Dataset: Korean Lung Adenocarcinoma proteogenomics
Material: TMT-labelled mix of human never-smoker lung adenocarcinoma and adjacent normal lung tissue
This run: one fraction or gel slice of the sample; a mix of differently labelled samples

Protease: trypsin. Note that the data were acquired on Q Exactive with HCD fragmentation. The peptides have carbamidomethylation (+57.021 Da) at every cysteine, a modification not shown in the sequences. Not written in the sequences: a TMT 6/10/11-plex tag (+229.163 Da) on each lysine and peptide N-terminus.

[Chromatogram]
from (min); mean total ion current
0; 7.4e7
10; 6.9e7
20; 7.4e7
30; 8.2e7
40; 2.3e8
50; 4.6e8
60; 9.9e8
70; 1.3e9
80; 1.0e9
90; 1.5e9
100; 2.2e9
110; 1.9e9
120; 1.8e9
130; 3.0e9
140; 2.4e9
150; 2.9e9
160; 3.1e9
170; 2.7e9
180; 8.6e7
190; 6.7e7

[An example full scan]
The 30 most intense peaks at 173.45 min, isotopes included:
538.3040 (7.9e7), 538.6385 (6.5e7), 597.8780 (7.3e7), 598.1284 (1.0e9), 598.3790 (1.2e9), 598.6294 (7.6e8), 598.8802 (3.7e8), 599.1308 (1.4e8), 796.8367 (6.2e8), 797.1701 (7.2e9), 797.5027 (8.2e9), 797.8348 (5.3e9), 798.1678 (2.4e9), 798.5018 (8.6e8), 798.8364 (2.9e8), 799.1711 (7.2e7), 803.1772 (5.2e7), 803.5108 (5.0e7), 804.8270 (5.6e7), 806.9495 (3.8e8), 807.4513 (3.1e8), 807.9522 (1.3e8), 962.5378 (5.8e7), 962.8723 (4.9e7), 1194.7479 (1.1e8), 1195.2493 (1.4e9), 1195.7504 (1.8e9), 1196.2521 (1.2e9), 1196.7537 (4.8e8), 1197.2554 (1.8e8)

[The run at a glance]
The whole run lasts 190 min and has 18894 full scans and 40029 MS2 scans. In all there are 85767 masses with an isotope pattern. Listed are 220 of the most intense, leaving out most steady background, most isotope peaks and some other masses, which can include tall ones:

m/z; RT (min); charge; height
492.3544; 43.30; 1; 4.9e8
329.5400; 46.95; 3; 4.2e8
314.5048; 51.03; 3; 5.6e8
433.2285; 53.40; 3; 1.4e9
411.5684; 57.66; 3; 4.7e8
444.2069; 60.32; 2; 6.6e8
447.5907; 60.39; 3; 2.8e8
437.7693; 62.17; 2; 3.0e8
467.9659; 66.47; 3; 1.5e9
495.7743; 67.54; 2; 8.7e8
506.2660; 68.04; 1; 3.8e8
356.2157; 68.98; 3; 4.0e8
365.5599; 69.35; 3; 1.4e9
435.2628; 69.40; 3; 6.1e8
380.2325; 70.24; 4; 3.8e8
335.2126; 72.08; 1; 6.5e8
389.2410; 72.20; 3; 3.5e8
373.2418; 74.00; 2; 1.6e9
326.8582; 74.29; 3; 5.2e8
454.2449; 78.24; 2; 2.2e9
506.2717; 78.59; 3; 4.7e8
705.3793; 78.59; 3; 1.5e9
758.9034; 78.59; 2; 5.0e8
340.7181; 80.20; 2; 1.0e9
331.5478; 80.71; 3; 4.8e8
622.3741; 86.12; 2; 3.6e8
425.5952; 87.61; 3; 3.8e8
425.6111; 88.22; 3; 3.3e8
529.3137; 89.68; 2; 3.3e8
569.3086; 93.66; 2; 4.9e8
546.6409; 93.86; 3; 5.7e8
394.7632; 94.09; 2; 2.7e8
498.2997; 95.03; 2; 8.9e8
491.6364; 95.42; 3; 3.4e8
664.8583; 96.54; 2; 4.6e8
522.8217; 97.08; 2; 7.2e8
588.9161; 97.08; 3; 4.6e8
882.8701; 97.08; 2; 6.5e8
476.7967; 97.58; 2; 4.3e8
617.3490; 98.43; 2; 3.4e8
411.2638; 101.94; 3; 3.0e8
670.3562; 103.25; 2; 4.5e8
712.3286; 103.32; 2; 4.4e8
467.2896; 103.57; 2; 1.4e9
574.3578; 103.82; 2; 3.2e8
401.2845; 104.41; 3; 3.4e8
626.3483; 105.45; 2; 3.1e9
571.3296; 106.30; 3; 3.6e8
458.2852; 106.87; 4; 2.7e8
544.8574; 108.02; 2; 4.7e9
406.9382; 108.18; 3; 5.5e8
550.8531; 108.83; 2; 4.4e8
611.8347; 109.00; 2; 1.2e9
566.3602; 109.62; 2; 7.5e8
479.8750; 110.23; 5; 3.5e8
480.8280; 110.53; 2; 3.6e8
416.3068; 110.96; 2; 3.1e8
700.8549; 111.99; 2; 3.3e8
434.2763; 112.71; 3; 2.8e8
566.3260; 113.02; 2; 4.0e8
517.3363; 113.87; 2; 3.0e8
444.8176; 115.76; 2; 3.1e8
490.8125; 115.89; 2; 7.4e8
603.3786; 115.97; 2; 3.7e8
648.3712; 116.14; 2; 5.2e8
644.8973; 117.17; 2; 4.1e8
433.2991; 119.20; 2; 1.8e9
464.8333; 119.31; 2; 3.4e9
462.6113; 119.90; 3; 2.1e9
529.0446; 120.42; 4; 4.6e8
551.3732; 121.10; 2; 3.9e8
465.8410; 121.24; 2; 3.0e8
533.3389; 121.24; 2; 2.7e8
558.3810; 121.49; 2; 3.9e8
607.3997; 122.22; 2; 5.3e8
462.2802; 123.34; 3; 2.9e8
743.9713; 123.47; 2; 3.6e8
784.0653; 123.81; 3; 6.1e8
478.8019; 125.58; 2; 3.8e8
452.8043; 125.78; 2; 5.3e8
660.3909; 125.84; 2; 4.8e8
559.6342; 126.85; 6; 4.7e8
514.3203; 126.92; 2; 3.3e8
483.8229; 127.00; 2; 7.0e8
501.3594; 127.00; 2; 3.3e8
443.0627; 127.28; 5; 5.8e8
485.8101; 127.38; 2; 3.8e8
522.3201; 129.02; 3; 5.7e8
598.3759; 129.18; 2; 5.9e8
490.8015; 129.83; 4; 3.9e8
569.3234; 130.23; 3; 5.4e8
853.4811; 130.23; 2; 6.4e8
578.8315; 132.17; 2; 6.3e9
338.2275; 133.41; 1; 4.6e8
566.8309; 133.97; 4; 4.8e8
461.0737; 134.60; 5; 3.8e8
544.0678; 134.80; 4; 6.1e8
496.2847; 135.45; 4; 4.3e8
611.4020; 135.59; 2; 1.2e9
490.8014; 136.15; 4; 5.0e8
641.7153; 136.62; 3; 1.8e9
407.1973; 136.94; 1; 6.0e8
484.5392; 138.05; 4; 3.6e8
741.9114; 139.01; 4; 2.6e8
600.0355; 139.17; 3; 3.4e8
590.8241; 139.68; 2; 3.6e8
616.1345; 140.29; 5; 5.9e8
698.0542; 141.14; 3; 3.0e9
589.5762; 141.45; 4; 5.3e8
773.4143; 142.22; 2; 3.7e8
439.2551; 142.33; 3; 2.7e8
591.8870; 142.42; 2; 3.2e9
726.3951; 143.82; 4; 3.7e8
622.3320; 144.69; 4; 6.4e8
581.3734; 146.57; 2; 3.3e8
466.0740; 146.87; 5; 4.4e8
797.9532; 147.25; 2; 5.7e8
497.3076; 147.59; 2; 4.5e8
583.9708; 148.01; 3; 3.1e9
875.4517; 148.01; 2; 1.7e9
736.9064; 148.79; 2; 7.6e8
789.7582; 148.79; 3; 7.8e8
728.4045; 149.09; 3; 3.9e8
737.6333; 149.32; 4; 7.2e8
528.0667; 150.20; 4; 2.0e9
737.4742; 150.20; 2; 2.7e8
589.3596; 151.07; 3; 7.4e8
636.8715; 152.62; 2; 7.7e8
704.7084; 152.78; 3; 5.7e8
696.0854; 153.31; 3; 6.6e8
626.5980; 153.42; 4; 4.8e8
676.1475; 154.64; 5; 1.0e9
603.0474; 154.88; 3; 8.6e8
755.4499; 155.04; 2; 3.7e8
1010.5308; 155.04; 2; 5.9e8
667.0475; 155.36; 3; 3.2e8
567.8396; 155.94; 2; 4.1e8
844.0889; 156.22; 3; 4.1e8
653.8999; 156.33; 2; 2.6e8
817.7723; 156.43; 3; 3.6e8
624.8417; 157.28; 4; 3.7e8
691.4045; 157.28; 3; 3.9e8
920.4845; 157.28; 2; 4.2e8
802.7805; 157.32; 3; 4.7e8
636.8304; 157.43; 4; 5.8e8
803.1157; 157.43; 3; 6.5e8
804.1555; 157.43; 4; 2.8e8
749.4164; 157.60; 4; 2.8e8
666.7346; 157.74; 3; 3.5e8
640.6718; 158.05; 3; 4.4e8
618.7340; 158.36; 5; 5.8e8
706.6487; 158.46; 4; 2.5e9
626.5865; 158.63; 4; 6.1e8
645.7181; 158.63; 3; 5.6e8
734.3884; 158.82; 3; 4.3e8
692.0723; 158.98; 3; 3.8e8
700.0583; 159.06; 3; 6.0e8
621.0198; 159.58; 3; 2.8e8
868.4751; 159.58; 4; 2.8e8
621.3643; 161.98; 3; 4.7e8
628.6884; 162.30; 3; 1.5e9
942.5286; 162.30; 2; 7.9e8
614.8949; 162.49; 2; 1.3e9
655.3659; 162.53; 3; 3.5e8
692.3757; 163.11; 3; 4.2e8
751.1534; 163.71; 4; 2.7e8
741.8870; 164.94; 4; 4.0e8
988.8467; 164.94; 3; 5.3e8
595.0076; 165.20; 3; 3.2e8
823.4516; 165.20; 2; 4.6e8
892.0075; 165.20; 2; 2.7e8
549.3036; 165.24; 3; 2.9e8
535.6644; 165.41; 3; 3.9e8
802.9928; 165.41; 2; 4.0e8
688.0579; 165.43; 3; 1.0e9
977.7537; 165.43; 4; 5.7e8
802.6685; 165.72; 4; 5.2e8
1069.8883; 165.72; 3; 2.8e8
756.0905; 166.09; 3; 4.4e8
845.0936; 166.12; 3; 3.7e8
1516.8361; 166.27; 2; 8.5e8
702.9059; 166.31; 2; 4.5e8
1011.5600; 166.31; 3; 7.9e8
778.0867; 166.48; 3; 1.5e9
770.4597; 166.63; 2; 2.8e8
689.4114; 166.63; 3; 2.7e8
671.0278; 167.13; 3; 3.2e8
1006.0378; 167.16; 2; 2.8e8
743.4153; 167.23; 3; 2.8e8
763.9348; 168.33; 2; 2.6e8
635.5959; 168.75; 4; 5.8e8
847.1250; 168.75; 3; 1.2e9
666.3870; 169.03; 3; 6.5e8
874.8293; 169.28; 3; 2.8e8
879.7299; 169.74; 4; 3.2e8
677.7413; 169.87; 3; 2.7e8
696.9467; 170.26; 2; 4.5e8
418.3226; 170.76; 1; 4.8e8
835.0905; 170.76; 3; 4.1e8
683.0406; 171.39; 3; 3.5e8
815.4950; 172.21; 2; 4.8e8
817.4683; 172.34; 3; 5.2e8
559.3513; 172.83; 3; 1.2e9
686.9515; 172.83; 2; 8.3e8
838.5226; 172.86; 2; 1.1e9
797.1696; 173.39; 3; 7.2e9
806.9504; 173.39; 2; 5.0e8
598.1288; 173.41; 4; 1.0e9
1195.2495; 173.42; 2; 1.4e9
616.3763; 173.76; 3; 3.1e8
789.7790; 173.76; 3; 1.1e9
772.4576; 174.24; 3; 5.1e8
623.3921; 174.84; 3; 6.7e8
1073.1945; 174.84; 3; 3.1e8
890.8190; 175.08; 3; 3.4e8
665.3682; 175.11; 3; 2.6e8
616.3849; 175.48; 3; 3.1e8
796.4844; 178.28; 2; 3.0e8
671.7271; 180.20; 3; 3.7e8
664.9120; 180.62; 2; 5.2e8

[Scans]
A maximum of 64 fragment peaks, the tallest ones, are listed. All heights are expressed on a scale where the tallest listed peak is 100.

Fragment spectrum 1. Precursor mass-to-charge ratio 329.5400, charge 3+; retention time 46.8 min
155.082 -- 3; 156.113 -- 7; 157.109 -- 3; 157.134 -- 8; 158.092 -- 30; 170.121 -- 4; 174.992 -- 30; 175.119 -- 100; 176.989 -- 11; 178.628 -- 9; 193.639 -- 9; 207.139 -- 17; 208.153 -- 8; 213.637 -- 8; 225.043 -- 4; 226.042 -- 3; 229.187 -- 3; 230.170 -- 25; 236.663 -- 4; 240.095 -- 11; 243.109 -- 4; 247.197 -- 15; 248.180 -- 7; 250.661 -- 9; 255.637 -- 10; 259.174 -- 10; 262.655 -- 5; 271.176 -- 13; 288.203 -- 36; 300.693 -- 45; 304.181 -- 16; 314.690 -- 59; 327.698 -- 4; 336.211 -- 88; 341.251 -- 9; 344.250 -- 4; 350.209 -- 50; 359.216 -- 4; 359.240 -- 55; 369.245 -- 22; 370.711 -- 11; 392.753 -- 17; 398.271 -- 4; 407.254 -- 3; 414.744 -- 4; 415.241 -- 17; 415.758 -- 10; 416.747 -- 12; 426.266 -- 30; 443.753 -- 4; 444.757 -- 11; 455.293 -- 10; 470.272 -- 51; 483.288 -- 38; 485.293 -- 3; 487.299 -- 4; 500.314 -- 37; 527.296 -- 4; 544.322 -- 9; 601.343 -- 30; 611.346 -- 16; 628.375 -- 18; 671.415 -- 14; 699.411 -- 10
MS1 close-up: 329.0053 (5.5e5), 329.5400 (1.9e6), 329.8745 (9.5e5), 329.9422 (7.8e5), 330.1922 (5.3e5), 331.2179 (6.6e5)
Assigned peaks: y1 = 175.119, y2 = 288.203, y3 = 359.240, y4 = 487.299, y5 = 544.322, y6 = 601.343, b1(2+) = 193.639, b3 = 500.314, b3(2+) = 250.661, b4 = 628.375, b4(2+) = 314.690, b5 = 699.411, b5(2+) = 350.209, y1-18 = 157.109, y1-17 = 158.092, y2-17 = 271.176, y4-17 = 470.272, y5-17 = 527.296, b2-17 = 426.266, b2-17(2+) = 213.637, b3-17 = 483.288, b4-17 = 611.346, a5 = 671.415, int. GGQ = 243.109, cleaved tag = 230.170
Potential peptides:
1. RGGQALR (confident)

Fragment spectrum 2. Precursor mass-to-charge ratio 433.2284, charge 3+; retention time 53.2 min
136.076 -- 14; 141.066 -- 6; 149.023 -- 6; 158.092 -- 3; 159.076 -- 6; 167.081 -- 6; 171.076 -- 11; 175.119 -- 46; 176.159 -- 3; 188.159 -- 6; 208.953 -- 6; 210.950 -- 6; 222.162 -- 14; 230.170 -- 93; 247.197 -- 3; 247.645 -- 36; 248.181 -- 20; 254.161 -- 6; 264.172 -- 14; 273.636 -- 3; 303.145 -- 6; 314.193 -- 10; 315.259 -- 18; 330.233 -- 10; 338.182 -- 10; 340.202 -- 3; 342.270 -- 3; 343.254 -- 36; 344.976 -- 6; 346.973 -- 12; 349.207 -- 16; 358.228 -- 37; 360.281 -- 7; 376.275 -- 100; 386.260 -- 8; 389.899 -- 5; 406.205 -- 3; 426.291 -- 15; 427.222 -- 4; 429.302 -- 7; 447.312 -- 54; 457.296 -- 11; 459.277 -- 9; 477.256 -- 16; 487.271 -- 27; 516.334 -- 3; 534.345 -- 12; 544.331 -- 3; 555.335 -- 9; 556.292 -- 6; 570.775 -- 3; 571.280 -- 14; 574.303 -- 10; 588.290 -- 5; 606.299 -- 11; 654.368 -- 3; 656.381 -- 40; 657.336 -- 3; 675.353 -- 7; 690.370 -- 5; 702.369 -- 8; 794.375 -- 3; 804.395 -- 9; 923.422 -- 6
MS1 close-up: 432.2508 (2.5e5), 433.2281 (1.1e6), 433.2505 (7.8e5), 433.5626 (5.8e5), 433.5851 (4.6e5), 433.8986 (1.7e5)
Assigned peaks: y1 = 175.119, y3(2+) = 247.645, y6(2+) = 406.205, b1 = 358.228, b2 = 487.271, b3 = 574.303, b4 = 675.353, b5 = 804.395, y1-17 = 158.092, y2-17 = 314.193, y3-17 = 477.256, y4-17 = 606.299, y6-17 = 794.375, y7-17 = 923.422, b3-18 = 556.292, b4-18 = 657.336, a1 = 330.233, a2 = 459.277, parent-18(3+) = 427.222, imm Y = 136.076, cleaved tag = 230.170
Potential peptides:
1. QESTEYRR (confident)

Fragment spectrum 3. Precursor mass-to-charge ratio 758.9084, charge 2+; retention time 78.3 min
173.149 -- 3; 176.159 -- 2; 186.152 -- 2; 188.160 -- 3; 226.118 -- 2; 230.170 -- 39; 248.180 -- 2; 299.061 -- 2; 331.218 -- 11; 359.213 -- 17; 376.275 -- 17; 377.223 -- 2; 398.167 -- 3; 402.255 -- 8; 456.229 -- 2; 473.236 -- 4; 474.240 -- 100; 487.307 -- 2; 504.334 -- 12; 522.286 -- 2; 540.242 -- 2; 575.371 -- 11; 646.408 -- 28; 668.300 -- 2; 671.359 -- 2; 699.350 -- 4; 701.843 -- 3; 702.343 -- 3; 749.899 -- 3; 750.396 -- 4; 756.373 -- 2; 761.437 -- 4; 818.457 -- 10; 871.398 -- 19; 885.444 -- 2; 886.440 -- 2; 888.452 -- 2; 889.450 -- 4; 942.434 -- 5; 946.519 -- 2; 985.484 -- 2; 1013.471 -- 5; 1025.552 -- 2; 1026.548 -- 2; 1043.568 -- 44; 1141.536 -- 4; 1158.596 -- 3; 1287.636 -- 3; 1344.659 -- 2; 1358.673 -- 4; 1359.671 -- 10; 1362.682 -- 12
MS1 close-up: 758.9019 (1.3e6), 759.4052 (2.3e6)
Assigned peaks: y1 = 376.275, y2 = 504.334, y3 = 575.371, y4 = 646.408, y5 = 761.437, y6 = 818.457, y7 = 946.519, y8 = 1043.568, y8(2+) = 522.286, y9 = 1158.596, b1 = 359.213, b2 = 474.240, b4 = 699.350, b5 = 756.373, b6 = 871.398, b7 = 942.434, b8 = 1013.471, b9 = 1141.536, y2-17 = 487.307, y8-18 = 1025.552, y8-17 = 1026.548, b2-18 = 456.229, a1 = 331.218, a4 = 671.359, a8 = 985.484, parent-18(2+) = 749.899, parent-17(2+) = 750.396, int. PQ = 226.118, int. DPQG = 398.167, int. PQGDAA = 540.242, cleaved tag = 230.170
Potential peptides:
1. EDPQGDAAQK (fairly confident)

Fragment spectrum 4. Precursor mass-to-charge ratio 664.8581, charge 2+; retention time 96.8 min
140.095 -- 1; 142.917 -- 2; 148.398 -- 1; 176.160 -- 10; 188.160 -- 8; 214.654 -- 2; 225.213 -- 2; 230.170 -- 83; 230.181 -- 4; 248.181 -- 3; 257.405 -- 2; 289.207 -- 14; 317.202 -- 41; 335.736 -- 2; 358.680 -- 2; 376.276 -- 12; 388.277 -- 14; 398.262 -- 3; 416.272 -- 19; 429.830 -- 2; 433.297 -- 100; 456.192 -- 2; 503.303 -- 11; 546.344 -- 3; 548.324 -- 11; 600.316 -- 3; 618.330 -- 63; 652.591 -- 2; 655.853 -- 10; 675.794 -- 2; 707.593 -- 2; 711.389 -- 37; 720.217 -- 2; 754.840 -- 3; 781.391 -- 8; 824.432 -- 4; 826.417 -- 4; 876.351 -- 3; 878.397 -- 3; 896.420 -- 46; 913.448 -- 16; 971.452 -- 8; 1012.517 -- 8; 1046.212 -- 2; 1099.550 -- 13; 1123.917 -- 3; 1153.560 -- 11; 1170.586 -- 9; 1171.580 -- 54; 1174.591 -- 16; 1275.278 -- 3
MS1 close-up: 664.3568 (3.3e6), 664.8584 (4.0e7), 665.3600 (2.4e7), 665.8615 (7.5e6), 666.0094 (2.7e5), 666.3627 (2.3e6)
Assigned peaks: y1 = 376.276, y2 = 433.297, y3 = 548.324, y4 = 711.389, y5 = 826.417, y6 = 913.448, y7 = 1012.517, b1 = 317.202, b2 = 416.272, b3 = 503.303, b4 = 618.330, b5 = 781.391, b6 = 896.420, b2-18 = 398.262, b4-18 = 600.316, a1 = 289.207, a2 = 388.277, parent-18(2+) = 655.853, cleaved tag = 230.170
Potential peptides:
1. SVSDYDGK (confident)

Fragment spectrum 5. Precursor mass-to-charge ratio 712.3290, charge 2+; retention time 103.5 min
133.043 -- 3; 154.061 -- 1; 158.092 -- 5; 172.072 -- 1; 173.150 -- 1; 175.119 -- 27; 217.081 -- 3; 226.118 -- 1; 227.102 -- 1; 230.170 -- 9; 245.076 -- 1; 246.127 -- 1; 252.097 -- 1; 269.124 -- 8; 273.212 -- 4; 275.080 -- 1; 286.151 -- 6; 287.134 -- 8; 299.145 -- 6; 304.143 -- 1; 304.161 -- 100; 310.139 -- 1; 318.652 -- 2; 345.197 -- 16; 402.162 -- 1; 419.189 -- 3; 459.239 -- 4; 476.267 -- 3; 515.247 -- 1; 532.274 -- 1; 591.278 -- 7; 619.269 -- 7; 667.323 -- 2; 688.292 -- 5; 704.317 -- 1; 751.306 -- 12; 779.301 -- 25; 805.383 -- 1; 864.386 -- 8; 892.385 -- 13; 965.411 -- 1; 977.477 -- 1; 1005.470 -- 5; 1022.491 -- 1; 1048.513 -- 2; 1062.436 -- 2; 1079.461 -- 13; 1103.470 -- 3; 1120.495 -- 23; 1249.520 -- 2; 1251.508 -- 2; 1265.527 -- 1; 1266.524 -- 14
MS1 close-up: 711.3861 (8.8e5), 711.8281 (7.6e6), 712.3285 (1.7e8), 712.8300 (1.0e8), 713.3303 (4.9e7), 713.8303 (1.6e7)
Assigned peaks: y1 = 175.119, y2 = 304.161, y3 = 419.189, y4 = 532.274, y6 = 805.383, y7 = 965.411, y8 = 1079.461, b1 = 345.197, b2 = 459.239, b3 = 619.269, b4 = 779.301, b5 = 892.385, b6 = 1005.470, b7 = 1120.495, y1-17 = 158.092, y2-18 = 286.151, y2-17 = 287.134, y3-17 = 402.162, y4-17 = 515.247, y8-17 = 1062.436, b7-17 = 1103.470, a3 = 591.278, a4 = 751.306, a5 = 864.386, a6 = 977.477, int. DE-28 = 217.081, int. DE = 245.076, int. NC = 275.080, imm C(cam) = 133.043, cleaved tag = 230.170
Potential peptides:
1. DNCCILDER (confident)

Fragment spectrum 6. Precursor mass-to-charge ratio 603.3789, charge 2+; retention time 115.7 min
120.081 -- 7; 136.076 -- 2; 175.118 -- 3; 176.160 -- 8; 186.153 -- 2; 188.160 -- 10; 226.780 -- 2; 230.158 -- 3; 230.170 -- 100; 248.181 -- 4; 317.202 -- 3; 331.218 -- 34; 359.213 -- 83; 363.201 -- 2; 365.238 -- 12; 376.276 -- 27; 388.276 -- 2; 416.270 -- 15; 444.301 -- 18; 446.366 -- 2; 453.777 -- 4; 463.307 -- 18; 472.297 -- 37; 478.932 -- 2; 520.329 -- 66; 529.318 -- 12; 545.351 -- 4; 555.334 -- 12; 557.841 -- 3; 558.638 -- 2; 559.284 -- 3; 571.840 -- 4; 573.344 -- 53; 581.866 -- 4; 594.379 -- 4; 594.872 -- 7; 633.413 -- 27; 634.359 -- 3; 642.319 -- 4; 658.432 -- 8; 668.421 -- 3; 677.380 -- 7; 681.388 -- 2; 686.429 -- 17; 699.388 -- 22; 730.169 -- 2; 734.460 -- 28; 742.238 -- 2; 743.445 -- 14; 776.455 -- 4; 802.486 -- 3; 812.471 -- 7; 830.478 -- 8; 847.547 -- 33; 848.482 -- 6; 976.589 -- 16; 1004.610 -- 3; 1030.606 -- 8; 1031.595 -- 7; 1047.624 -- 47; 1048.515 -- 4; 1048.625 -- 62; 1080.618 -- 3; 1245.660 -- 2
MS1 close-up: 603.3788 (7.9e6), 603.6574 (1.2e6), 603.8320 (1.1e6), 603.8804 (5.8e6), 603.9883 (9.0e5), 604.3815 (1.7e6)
Assigned peaks: y1 = 376.276, y2 = 463.307, y3 = 520.329, y4 = 633.413, y5 = 734.460, y6 = 847.547, b1 = 359.213, b2 = 472.297, b3 = 573.344, b4 = 686.429, b5 = 743.445, b6 = 830.478, b3-18 = 555.334, b4-18 = 668.421, b6-18 = 812.471, a1 = 331.218, a2 = 444.301, a3 = 545.351, a4 = 658.432, a6 = 802.486, parent-18(2+) = 594.379, cleaved tag = 230.170
Potential peptides:
1. ELTLGSK (tentative)
2. ELTIGSK (doubtful)
The sequence fits with Ile and with Leu.

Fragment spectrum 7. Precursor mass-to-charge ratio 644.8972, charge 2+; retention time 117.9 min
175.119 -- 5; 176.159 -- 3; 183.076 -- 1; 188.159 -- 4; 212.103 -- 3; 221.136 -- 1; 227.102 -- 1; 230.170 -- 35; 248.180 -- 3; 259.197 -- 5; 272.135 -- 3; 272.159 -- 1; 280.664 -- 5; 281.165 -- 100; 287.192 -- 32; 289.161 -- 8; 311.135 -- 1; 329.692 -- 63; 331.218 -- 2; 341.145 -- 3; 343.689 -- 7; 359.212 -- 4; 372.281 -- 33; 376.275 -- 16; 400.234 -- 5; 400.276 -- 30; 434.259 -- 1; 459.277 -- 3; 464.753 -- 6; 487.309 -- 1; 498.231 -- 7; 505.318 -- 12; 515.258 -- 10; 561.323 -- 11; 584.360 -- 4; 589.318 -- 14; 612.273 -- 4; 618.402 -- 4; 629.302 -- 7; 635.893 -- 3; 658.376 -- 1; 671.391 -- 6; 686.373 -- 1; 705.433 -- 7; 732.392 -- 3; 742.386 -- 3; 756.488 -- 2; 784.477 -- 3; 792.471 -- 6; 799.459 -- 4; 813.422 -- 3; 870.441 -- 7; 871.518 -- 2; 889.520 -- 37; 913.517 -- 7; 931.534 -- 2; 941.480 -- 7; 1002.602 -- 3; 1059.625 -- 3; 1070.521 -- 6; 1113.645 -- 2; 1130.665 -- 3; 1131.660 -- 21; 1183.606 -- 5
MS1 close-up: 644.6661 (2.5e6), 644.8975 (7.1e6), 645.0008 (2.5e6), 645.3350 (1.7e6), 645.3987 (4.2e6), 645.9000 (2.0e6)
Assigned peaks: y1 = 376.275, y2 = 505.318, y3 = 618.402, y4 = 705.433, y5 = 792.471, y6 = 889.520, y7 = 1002.602, b1 = 287.192, b2 = 400.276, b4 = 584.360, b5 = 671.391, b6 = 784.477, b7 = 913.517, y2-18 = 487.309, a1 = 259.197, a2 = 372.281, parent-18(2+) = 635.893, cleaved tag = 230.170
Potential peptides:
1. GLPSSIEK (confident)

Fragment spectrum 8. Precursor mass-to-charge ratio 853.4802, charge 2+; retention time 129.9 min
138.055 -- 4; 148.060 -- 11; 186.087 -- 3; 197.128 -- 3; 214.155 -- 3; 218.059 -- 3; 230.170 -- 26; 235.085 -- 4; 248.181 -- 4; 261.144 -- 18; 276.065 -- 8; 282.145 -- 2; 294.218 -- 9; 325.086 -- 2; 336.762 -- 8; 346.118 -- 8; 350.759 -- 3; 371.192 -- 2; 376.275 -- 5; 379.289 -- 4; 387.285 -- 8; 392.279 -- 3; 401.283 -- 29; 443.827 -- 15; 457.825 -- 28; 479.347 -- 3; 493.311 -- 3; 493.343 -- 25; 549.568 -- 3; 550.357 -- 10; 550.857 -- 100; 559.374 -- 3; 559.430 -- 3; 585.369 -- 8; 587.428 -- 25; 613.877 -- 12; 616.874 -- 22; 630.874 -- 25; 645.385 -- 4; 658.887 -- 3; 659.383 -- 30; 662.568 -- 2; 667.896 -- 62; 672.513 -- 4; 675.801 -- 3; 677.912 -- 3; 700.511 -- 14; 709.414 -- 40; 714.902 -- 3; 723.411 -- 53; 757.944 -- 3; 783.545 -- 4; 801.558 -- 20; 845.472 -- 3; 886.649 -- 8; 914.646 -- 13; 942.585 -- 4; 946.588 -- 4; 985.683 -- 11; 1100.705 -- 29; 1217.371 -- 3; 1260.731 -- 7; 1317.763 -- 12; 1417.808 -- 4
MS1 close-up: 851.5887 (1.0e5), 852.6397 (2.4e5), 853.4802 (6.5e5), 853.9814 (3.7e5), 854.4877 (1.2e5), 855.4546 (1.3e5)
Assigned peaks: y1 = 148.060, y2 = 261.144, b1 = 587.428, b2 = 700.511, b3 = 801.558, b4 = 914.646, b5 = 985.683, b5(2+) = 493.343, b6 = 1100.705, b6(2+) = 550.857, b7 = 1260.731, b7(2+) = 630.874, b8 = 1317.763, b8(2+) = 659.383, b9(2+) = 723.411, y3-18 = 371.192, b3-18 = 783.545, b9-17(2+) = 714.902, a1 = 559.430, a2 = 672.513, a4 = 886.649, int. GQ = 186.087, int. CG = 218.059, int. DC = 276.065, int. CGQ = 346.118, cleaved tag = 230.170
Potential peptides:
1. KITIADCGQLE (confident)

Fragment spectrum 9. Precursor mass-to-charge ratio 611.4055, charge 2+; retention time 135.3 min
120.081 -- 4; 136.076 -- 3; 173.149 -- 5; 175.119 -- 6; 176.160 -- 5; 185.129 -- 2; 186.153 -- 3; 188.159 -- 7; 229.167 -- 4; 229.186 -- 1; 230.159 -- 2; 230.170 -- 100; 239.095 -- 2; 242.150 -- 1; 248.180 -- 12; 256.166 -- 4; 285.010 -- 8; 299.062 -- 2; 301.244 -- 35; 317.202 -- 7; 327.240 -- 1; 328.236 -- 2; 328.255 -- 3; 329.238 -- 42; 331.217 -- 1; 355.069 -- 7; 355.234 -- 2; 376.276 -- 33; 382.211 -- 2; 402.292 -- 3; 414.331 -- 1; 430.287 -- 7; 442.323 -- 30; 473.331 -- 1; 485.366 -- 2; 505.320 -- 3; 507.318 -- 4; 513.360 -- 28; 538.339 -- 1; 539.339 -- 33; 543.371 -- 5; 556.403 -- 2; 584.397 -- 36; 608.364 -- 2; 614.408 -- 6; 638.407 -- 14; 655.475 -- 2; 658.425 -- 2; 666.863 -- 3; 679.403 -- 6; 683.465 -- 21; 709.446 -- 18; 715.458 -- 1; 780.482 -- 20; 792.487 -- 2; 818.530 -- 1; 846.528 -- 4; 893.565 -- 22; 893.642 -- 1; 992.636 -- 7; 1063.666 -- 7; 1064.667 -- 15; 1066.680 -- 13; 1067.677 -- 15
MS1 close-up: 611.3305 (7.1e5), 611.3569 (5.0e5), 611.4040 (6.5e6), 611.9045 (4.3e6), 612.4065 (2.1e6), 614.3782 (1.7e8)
Assigned peaks: y1 = 376.276, y2 = 539.339, y3 = 638.407, y4 = 709.446, y5 = 780.482, y6 = 893.565, b1 = 329.238, b2 = 442.323, b3 = 513.360, b4 = 584.397, b5 = 683.465, b6 = 846.528, a1 = 301.244, a2 = 414.331, a3 = 485.366, a4 = 556.403, a5 = 655.475, a6 = 818.530, int. LA = 185.129, int. AAV = 242.150, int. LAA = 256.166, int. LAAV = 355.234, imm Y = 136.076, cleaved tag = 230.170
Potential peptides:
1. VLAAVYK (fairly confident)
Likely co-fragmented peptide: SLLATMK, 2+, precursor 611.39. Ions: b2 = 430.287, y2 = 507.318, b3 = 543.371, y3 = 608.364, b4 = 614.408, y4 = 679.403, b5 = 715.458, y5 = 792.487

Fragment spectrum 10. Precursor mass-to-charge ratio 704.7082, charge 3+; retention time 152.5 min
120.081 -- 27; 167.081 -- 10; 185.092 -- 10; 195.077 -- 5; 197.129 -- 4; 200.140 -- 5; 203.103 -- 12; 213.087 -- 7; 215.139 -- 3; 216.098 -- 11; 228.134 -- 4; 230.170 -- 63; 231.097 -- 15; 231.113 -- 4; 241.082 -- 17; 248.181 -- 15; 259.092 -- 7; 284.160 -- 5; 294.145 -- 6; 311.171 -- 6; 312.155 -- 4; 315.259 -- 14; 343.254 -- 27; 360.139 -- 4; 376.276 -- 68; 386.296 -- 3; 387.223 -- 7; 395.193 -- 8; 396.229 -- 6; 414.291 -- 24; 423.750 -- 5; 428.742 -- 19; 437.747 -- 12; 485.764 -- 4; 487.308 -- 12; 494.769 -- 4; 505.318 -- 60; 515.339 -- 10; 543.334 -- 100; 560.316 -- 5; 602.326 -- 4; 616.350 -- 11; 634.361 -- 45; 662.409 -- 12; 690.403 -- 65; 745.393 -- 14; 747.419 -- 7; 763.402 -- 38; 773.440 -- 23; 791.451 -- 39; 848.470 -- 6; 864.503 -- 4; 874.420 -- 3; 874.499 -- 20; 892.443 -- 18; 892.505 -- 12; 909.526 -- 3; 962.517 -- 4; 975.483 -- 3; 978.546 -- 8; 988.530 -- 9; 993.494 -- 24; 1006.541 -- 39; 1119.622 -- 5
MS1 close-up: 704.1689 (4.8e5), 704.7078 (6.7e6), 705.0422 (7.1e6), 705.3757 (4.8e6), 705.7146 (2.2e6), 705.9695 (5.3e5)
Assigned peaks: y1 = 376.276, y2 = 505.318, y3 = 634.361, y4 = 763.402, y5 = 892.443, y6 = 993.494, b1 = 343.254, b2 = 414.291, b3 = 543.334, b4 = 690.403, b5 = 791.451, b6 = 892.505, b7 = 1006.541, b8 = 1119.622, y2-18 = 487.308, y3-18 = 616.350, y4-18 = 745.393, y6-18 = 975.483, b5-18 = 773.440, b7-18 = 988.530, a1 = 315.259, a2 = 386.296, a3 = 515.339, a4 = 662.409, a6 = 864.503, a7 = 978.546, int. TT-18 = 185.092, int. LT-18 = 197.129, int. NL-28 = 200.140, int. TT = 203.103, int. TE-18 = 213.087, int. LT = 215.139, int. TN = 216.098, int. NL = 228.134, int. TE = 231.097, int. EE-18 = 241.082, int. EE = 259.092, int. TEE = 360.139, imm F = 120.081, cleaved tag = 230.170
Potential peptides:
1. IAEFTTNLTEEEEK (confident)

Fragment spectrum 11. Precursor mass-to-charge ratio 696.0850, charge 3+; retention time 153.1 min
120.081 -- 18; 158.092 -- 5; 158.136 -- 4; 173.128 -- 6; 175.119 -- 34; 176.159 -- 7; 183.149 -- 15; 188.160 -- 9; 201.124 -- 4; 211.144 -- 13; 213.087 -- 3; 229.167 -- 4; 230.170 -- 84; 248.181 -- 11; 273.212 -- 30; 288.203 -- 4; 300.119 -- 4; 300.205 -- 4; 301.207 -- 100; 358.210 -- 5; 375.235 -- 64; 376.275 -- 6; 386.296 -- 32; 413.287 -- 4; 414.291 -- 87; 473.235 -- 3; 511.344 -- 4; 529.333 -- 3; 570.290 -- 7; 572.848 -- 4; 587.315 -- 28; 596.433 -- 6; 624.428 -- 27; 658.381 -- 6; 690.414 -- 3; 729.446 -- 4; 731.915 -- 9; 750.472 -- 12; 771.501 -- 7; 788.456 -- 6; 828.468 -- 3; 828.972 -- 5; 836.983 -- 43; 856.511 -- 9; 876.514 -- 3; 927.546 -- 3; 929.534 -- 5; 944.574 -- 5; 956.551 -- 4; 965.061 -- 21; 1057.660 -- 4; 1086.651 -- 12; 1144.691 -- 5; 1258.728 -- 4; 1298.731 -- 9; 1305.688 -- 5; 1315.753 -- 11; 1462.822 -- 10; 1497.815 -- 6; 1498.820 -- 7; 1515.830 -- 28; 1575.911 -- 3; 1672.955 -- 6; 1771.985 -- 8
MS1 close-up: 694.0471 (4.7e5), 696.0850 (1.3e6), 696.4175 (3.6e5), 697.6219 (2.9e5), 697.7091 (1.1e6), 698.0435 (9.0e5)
Assigned peaks: y1 = 175.119, y2 = 288.203, y3 = 375.235, y5 = 587.315, y6 = 944.574, y7 = 1057.660, y7(2+) = 529.333, y8 = 1144.691, y8(2+) = 572.848, y9 = 1258.728, y10 = 1315.753, y10(2+) = 658.381, y11 = 1462.822, y11(2+) = 731.915, y12 = 1575.911, y12(2+) = 788.456, y13 = 1672.955, y13(2+) = 836.983, b1 = 301.207, b2 = 414.291, b3 = 511.344, b4 = 624.428, b5 = 771.501, b10(2+) = 750.472, b12(2+) = 856.511, y1-17 = 158.092, y3-17 = 358.210, y4-17 = 473.235, y5-17 = 570.290, y6-17 = 927.546, y10-17 = 1298.731, y13-17(2+) = 828.468, a1 = 273.212, a2 = 386.296, a4 = 596.433, parent-17(3+) = 690.414, int. SL-28 = 173.128, int. IP-28 = 183.149, int. SL = 201.124, int. IP = 211.144, int. PD = 213.087, int. PDS = 300.119, imm F = 120.081, cleaved tag = 230.170, y13-17(2+) iso1 = 828.972
Potential peptides:
1. AIPLFGNSLKPDSLR (confident)

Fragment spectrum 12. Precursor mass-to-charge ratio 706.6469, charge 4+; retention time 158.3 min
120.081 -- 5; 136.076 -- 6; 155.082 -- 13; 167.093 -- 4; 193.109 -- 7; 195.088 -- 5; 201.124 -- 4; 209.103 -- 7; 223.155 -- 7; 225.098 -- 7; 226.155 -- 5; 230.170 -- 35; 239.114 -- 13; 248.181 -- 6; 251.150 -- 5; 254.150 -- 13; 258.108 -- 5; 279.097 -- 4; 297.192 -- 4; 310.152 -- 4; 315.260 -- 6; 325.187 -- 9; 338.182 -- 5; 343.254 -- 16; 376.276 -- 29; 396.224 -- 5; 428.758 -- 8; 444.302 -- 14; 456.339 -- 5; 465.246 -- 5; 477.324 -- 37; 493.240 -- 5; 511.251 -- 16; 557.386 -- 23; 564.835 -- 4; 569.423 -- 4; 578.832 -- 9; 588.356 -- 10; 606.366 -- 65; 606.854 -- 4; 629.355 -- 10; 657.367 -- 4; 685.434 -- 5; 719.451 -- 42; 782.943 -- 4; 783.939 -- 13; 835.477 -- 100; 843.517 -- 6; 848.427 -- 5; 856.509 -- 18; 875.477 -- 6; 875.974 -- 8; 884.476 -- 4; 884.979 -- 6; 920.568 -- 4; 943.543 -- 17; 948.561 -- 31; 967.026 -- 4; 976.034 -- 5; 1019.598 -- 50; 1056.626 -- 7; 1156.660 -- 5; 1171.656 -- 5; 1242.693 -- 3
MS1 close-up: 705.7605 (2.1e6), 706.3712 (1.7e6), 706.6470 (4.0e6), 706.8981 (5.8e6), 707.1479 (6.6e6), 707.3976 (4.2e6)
Assigned peaks: y1 = 376.276, y2 = 477.324, y3 = 606.366, y4 = 719.451, y5 = 856.509, y5(2+) = 428.758, y6 = 943.543, y7 = 1056.626, y8 = 1171.656, y9 = 1242.693, y10(2+) = 657.367, y13(2+) = 783.939, b1 = 343.254, b2 = 444.302, b3 = 557.386, b5 = 835.477, b6 = 948.561, b7 = 1019.598, b8 = 1156.660, b8(2+) = 578.832, b9(2+) = 629.355, b15(2+) = 884.476, y3-18 = 588.356, b15-18(2+) = 875.477, a1 = 315.260, a6 = 920.568, int. PG = 155.082, int. LS = 201.124, int. AH = 209.103, int. HI-28 = 223.155, int. SH = 225.098, int. HT = 239.114, int. HI = 251.150, int. PGV = 254.150, int. AAD = 258.108, int. YD = 279.097, int. AHT = 310.152, int. PGVA = 325.187, int. LSH = 338.182, int. PGVAA = 396.224, int. PGVAAD = 511.251, imm Y = 136.076, cleaved tag = 230.170, b15-18(2+) iso1 = 875.974, b15(2+) iso1 = 884.979
Potential peptides:
1. LTLYDIAHTPGVAADLSHIETK (confident)

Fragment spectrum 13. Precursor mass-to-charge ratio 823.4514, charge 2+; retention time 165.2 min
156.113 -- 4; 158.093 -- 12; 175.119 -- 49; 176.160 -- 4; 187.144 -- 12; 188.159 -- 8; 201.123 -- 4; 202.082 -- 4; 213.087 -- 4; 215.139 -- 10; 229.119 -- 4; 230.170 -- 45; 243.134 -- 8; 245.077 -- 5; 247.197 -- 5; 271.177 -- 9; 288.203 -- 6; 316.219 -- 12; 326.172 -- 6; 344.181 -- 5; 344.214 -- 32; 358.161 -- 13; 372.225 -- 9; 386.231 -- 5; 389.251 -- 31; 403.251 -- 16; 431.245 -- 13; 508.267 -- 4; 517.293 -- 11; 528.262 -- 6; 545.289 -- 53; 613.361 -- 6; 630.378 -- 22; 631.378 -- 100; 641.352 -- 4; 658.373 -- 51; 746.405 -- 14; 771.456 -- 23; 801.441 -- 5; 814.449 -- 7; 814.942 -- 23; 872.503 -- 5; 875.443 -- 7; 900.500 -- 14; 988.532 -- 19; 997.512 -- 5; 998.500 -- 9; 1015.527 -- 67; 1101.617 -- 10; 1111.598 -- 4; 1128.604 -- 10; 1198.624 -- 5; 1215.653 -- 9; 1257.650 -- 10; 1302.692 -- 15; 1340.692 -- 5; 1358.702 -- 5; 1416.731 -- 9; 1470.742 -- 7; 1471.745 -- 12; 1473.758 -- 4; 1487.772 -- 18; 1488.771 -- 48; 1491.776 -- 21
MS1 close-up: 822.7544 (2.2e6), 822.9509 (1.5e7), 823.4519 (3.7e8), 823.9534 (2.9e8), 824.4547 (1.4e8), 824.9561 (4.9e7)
Assigned peaks: y1 = 175.119, y2 = 288.203, y3 = 389.251, y5 = 631.378, y6 = 746.405, y7 = 875.443, y8 = 988.532, y9 = 1101.617, y10 = 1215.653, y11 = 1302.692, b1 = 344.214, b2 = 431.245, b3 = 545.289, b4 = 658.373, b5 = 771.456, b6 = 900.500, b7 = 1015.527, b8 = 1128.604, b9 = 1257.650, b10 = 1358.702, y1-17 = 158.093, y2-17 = 271.177, y3-17 = 372.225, y10-17 = 1198.624, b3-17 = 528.262, b4-17 = 641.352, b7-18 = 997.512, b7-17 = 998.500, b10-18 = 1340.692, a1 = 316.219, a2 = 403.251, a3 = 517.293, a4 = 630.378, a6 = 872.503, parent-18(2+) = 814.449, parent-17(2+) = 814.942, int. TL-28 = 187.144, int. DL-28 = 201.123, int. SN = 202.082, int. TL = 215.139, int. DL = 229.119, int. LE = 243.134, int. ED = 245.077, int. LET-18 = 326.172, int. LET = 344.181, int. LED = 358.161, cleaved tag = 230.170
Potential peptides:
1. NSNILEDLETLR (confident)

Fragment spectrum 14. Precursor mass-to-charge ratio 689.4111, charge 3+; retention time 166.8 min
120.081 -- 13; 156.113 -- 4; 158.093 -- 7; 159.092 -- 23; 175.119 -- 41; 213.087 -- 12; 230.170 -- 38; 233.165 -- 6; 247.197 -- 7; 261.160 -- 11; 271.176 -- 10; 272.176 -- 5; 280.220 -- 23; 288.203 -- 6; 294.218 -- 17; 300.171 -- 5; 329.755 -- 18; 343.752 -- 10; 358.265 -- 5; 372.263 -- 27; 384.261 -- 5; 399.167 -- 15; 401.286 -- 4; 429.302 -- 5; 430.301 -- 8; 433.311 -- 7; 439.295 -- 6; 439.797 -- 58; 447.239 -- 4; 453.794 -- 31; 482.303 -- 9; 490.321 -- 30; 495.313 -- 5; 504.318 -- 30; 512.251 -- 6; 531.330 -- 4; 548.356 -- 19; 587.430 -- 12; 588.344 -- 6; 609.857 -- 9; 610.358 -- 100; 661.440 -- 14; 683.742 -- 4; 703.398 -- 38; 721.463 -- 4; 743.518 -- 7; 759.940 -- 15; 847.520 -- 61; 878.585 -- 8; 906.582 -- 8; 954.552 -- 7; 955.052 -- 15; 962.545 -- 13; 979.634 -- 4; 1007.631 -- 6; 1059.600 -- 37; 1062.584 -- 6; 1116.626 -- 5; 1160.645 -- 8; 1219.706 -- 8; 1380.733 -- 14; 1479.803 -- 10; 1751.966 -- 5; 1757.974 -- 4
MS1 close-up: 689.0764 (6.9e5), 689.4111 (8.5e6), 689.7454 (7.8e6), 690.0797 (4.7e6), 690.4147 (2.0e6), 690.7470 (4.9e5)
Assigned peaks: y1 = 175.119, y2 = 288.203, y3 = 401.286, y4 = 548.356, y5 = 661.440, y6 = 847.520, y7 = 962.545, y8 = 1059.600, y9 = 1160.645, y11 = 1380.733, y12 = 1479.803, b1 = 587.430, b1(2+) = 294.218, b2(2+) = 343.752, b3 = 743.518, b3(2+) = 372.263, b4 = 906.582, b4(2+) = 453.794, b5 = 1007.631, b5(2+) = 504.318, b7 = 1219.706, b7(2+) = 610.358, b8(2+) = 703.398, b9(2+) = 759.940, y1-17 = 158.093, y2-17 = 271.176, y3-17 = 384.261, y4-17 = 531.330, b5-18(2+) = 495.313, a4 = 878.585, a5 = 979.634, parent-17(3+) = 683.742, int. PD = 213.087, int. IF-28 = 233.165, int. IF = 261.160, int. WI-28 = 272.176, int. WI = 300.171, int. PDW = 399.167, int. WIF = 447.239, int. PDWI = 512.251, imm F = 120.081, imm W = 159.092, cleaved tag = 230.170
Potential peptides:
1. KVGYTPDWIFLLR (confident)

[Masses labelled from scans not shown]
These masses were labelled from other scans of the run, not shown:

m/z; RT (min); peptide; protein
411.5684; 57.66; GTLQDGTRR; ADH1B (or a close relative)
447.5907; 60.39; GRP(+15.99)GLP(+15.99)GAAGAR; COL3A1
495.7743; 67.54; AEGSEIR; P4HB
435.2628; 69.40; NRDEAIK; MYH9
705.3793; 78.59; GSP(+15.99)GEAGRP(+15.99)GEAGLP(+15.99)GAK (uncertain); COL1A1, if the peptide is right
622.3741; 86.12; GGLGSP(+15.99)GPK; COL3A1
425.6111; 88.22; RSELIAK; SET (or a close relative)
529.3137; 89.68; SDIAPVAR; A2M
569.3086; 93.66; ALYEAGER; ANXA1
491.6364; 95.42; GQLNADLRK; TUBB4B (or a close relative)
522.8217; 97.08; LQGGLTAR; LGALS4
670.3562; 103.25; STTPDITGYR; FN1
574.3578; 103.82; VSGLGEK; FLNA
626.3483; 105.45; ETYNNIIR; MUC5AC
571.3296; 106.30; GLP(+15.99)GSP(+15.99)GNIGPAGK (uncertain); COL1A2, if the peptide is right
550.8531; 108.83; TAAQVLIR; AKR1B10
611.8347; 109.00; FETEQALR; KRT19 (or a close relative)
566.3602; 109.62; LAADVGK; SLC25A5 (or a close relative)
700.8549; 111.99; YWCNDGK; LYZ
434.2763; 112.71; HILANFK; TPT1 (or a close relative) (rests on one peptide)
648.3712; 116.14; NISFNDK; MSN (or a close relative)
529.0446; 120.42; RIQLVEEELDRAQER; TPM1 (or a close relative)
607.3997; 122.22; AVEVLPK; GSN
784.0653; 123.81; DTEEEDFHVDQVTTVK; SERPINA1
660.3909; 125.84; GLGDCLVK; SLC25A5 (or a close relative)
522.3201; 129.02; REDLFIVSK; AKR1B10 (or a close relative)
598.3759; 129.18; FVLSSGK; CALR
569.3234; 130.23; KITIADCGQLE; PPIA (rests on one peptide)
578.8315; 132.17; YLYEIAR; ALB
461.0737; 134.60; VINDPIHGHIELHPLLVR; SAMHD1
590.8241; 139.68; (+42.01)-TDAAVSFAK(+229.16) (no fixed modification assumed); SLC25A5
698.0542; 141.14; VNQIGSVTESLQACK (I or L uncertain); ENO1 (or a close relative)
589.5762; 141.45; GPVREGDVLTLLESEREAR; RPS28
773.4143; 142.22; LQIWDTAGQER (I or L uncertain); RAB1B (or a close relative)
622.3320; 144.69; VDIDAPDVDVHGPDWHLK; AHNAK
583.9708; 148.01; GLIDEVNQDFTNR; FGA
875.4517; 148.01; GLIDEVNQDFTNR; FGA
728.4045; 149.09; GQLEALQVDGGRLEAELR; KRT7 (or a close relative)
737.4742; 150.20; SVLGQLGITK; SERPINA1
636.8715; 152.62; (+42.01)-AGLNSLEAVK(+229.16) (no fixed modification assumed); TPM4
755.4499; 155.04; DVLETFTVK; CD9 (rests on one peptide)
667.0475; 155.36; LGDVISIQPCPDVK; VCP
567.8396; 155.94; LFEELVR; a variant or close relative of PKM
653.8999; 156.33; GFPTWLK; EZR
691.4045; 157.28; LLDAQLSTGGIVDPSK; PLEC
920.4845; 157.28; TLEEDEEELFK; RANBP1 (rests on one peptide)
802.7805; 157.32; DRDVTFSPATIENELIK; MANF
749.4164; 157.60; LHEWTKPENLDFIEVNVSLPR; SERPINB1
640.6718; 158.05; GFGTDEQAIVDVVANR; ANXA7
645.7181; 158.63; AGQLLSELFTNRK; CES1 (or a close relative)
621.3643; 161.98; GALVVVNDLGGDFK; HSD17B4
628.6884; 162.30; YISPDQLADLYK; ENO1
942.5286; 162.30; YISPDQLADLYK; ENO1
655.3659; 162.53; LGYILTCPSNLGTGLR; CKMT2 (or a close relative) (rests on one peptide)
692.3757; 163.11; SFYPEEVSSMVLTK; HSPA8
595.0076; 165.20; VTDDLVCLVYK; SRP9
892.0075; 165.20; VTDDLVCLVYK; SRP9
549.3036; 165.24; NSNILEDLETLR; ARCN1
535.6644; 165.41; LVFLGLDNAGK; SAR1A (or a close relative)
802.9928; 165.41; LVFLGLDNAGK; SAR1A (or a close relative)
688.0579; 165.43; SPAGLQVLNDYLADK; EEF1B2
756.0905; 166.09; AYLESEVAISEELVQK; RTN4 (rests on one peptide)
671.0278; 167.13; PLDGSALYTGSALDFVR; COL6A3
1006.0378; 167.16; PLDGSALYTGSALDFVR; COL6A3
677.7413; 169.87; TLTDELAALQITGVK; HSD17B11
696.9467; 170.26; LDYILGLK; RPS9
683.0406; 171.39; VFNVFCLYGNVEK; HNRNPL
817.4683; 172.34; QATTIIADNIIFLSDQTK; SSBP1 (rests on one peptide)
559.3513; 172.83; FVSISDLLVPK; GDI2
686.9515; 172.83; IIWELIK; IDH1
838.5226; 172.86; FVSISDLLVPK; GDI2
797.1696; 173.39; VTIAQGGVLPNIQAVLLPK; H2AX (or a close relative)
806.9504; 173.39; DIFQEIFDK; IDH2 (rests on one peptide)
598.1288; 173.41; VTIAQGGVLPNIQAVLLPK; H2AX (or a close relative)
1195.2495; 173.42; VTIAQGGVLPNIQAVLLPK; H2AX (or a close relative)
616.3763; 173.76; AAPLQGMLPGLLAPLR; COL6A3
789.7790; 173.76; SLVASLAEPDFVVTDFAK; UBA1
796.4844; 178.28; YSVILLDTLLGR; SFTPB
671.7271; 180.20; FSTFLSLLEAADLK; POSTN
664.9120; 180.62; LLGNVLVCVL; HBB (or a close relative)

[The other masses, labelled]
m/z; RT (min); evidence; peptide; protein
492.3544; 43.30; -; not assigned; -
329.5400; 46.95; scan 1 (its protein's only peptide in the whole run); RGGQALR; PGAM1 (or a close relative) (rests on one peptide)
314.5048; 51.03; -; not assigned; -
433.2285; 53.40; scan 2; QESTEYRR; VIM
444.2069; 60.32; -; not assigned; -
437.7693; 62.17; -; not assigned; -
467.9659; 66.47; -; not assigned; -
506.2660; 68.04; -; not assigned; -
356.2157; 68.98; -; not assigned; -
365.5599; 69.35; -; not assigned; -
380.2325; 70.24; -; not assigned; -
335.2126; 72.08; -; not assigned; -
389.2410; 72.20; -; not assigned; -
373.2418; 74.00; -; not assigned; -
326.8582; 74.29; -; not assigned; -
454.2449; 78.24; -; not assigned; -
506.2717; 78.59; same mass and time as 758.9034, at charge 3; EDPQGDAAQK; SERPINA1
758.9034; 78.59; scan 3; EDPQGDAAQK; SERPINA1
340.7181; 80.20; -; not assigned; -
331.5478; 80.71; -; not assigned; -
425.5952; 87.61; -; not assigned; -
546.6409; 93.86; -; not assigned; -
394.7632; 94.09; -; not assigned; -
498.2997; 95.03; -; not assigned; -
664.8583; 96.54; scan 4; SVSDYDGK; P4HB
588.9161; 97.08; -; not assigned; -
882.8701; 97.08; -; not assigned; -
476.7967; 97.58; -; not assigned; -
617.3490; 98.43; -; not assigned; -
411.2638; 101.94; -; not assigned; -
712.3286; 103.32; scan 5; DNCCILDER; FGG
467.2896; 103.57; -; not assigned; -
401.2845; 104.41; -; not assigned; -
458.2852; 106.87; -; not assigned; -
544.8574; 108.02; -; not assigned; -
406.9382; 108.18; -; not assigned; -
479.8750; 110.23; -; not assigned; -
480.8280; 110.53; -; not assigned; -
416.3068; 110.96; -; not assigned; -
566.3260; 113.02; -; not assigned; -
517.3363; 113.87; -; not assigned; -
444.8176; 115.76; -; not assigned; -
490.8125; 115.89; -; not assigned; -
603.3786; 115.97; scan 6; ELTLGSK (I or L uncertain); S100A6 (or a close relative)
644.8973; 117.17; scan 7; GLPSSIEK; IGHG4
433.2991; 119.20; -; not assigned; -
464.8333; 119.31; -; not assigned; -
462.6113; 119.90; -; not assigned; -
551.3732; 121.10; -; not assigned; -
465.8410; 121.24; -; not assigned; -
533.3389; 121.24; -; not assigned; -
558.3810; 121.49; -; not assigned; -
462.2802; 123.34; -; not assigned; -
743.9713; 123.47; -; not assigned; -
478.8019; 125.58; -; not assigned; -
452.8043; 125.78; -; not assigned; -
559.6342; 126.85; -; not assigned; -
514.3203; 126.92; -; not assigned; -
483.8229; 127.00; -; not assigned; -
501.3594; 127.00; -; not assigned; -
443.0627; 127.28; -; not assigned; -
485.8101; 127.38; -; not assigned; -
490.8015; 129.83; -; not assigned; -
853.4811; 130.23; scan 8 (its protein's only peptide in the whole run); KITIADCGQLE; PPIA (rests on one peptide)
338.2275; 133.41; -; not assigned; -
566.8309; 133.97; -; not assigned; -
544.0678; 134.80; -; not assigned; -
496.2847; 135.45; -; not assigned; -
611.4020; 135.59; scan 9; VLAAVYK; ALDOA (or a close relative)
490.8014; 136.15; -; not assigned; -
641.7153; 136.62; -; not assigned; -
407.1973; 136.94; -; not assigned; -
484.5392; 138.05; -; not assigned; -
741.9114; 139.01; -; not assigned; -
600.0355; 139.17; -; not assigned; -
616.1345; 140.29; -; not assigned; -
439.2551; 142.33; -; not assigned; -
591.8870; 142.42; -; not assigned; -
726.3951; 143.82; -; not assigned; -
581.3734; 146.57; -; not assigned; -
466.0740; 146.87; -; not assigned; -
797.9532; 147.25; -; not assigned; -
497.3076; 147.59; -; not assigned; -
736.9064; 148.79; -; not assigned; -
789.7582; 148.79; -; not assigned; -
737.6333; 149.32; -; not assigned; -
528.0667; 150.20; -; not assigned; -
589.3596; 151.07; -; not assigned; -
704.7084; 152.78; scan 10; IAEFTTNLTEEEEK; MYH9
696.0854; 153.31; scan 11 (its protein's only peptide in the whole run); AIPLFGNSLKPDSLR; AKR7A3 (rests on one peptide)
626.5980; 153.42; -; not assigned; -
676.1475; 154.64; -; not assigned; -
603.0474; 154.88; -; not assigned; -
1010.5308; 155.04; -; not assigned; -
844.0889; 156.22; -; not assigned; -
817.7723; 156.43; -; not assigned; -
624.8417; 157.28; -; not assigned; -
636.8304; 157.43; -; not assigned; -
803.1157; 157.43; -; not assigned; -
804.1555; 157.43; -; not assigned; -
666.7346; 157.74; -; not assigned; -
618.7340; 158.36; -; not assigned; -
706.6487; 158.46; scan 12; LTLYDIAHTPGVAADLSHIETK; MDH2
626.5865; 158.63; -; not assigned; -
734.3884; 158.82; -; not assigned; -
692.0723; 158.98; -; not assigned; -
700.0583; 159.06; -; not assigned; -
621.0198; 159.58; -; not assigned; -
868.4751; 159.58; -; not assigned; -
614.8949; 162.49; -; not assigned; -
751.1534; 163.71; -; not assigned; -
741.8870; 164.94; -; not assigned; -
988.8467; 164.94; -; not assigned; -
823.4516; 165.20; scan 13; NSNILEDLETLR; ARCN1
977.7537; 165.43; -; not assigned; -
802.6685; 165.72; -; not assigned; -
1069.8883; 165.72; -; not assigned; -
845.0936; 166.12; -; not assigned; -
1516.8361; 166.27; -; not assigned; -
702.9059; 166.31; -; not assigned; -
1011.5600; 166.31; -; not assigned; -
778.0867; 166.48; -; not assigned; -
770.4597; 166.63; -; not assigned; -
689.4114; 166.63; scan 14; KVGYTPDWIFLLR; CLTC (or a close relative)
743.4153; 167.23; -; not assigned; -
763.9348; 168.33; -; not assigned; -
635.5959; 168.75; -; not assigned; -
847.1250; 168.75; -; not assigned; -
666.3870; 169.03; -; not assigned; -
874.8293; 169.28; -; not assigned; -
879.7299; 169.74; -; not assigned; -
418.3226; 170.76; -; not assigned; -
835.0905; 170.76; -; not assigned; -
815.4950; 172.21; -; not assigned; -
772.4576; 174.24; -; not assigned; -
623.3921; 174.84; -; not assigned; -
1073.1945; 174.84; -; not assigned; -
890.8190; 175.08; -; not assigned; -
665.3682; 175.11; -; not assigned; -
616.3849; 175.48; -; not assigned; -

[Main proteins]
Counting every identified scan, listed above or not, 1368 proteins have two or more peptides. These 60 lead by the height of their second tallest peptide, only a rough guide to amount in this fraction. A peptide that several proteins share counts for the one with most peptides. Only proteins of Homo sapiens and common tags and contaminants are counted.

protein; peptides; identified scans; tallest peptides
Alpha-enolase (ENO1, P06733); 14; 23; 3.0e9 1.5e9 1.2e8
Fibrinogen alpha chain (FGA, P02671); 10; 17; 3.1e9 1.3e9 4.0e7
Fructose-bisphosphate aldolase A (ALDOA, P04075); 10; 18; 1.2e9 1.1e9 7.6e6
Myosin-9 (MYH9, P35579); 33; 48; 6.1e8 5.7e8 2.2e8
Hemoglobin subunit beta (HBB, P68871); 14; 32; 4.7e9 5.2e8 3.1e8
Heat shock cognate 71 kDa protein (HSPA8, P11142); 11; 17; 9.1e8 5.1e8 4.2e8
Alpha-1-antitrypsin (SERPINA1, P01009); 14; 42; 6.1e8 5.0e8 2.7e8
ADP/ATP translocase 2 (SLC25A5, P05141); 6; 11; 7.5e8 4.8e8 3.6e8
Protein disulfide-isomerase (P4HB, P07237); 7; 12; 8.7e8 4.6e8 2.9e7
Aldo-keto reductase family 1 member B10 (AKR1B10, O60218); 6; 11; 5.7e8 4.4e8 6.3e7
Keratin, type II cytoskeletal 7 (KRT7, P08729); 12; 21; 1.4e9 3.9e8 2.9e8
Collagen alpha-3(VI) chain (COL6A3, P12111); 25; 37; 3.2e8 3.1e8 9.1e7
Collagen alpha-1(III) chain (COL3A1, P02461); 11; 21; 3.6e8 2.8e8 1.6e8
Isocitrate dehydrogenase [NADP] cytoplasmic (IDH1, O75874); 4; 9; 8.3e8 2.6e8 1.6e8
Neuroblast differentiation-associated protein AHNAK (AHNAK, Q09666); 23; 33; 6.4e8 2.4e8 1.4e8
Vimentin (VIM, P08670); 29; 44; 1.4e9 2.3e8 5.8e7
Plectin (PLEC, Q15149); 43; 55; 3.9e8 2.1e8 2.1e8
Mucin-5AC (MUC5AC, P98088); 22; 41; 3.1e9 2.1e8 1.1e8
Collagen alpha-1(I) chain (COL1A1, P02452); 11; 27; 1.5e9 2.0e8 5.7e7
Protein S100-A6 (S100A6, P06703); 4; 7; 3.7e8 2.0e8 8.6e6
Rab GDP dissociation inhibitor beta (GDI2, P50395); 6; 9; 1.2e9 1.9e8 8.4e6
Pyruvate kinase PKM (PKM, P14618); 22; 28; 4.1e8 1.8e8 7.9e7
Immunoglobulin gamma-1 heavy chain (P0DOX5) (or a close relative); 13; 21; 5.6e8 1.8e8 6.2e7
Albumin (ALB, P02768); 50; 90; 6.3e9 1.6e8 1.3e8
Filamin-A (FLNA, P21333); 16; 21; 3.2e8 1.6e8 3.5e7
Gelsolin (GSN, P06396); 11; 15; 5.3e8 1.6e8 2.3e7
Elongation factor 1-beta (EEF1B2, P24534); 4; 5; 1.0e9 1.5e8 1.1e6
Ras-related protein Rab-1B (RAB1B, Q9H0U4) (or a close relative); 3; 5; 3.7e8 1.5e8 4.8e5
Lamin-B1 (LMNB1, P20700); 6; 9; 3.9e8 1.3e8 8.8e6
Aconitate hydratase, mitochondrial (ACO2, Q99798); 5; 7; 1.7e8 1.3e8 7.4e6
Large ribosomal subunit protein eL32 (RPL32, P62910); 2; 7; 2.2e8 1.3e8
Keratin, type II cytoskeletal 8 (KRT8, P05787); 21; 31; 1.6e9 1.2e8 3.6e7
Complement C3 (C3, P01024); 20; 25; 2.5e8 1.2e8 2.4e7
ATP synthase F(1) complex subunit beta, mitochondrial (ATP5F1B, P06576); 8; 15; 4.6e8 1.2e8 9.8e7
Small ribosomal subunit protein uS3 (RPS3, P23396); 4; 8; 1.7e8 1.2e8 1.1e7
Protein S100-A8 (S100A8, P05109); 4; 7; 2.2e8 1.2e8 2.6e6
Myosin-11 (MYH11, P35749); 15; 22; 1.4e8 1.1e8 4.1e7
Prelamin-A/C (LMNA, P02545); 14; 21; 2.2e8 1.1e8 2.4e7
All-trans-retinol dehydrogenase [NAD(+)] ADH1B (ADH1B, P00325) (or a close relative); 3; 6; 4.7e8 1.1e8 1.4e7
T-complex protein 1 subunit beta (CCT2, P78371); 5; 7; 2.2e8 9.6e7 6.9e6
Peroxisomal multifunctional enzyme type 2 (HSD17B4, P51659); 5; 8; 4.7e8 8.7e7 3.8e7
Immunoglobulin heavy constant alpha 1 (IGHA1, P01876); 4; 8; 1.4e8 8.7e7 6.1e6
Estradiol 17-beta-dehydrogenase 11 (HSD17B11, Q8NBQ5); 2; 4; 2.7e8 8.7e7
Keratin, type I cytoskeletal 20 (KRT20, P35900); 5; 7; 2.1e8 8.4e7 1.2e7
Prostaglandin E synthase 3 (PTGES3, Q15185); 3; 3; 9.2e7 8.4e7 1.9e7
Adenylyl cyclase-associated protein 1 (CAP1, Q01518); 6; 11; 1.1e8 8.1e7 3.8e7
Mesencephalic astrocyte-derived neurotrophic factor (MANF, P55145); 2; 6; 4.7e8 7.9e7
Collagen alpha-2(VI) chain (COL6A2, P12110); 12; 22; 3.3e8 7.7e7 6.4e7
Fibrillin-1 (FBN1, P35555); 13; 14; 9.3e7 7.7e7 3.3e7
Clathrin heavy chain 1 (CLTC, Q00610); 15; 15; 2.7e8 7.6e7 3.0e7
Proteasome subunit alpha type-2 (PSMA2, P25787); 3; 4; 2.4e8 7.6e7 6.2e5
Tenascin (TNC, P24821); 12; 12; 8.9e7 7.5e7 2.5e7
Moesin (MSN, P26038); 8; 11; 5.2e8 7.4e7 1.4e7
Malate dehydrogenase, mitochondrial (MDH2, P40926); 5; 7; 2.5e9 7.4e7 1.3e7
Thioredoxin domain-containing protein 5 (TXNDC5, Q8NBS9); 4; 7; 9.1e8 6.5e7 1.1e7
Spectrin alpha chain, non-erythrocytic 1 (SPTAN1, Q13813); 10; 13; 1.2e8 6.4e7 6.2e7
ATP-dependent RNA helicase DDX3X (DDX3X, O00571); 3; 5; 1.5e8 6.3e7 2.0e6
Ceruloplasmin (CP, P00450); 9; 12; 2.4e8 6.2e7 3.9e7
Calmodulin-1 (CALM1, P0DP23); 9; 16; 2.6e8 6.1e7 4.0e7
Protein ERGIC-53 (LMAN1, P49257); 3; 6; 1.9e8 6.0e7 9.5e6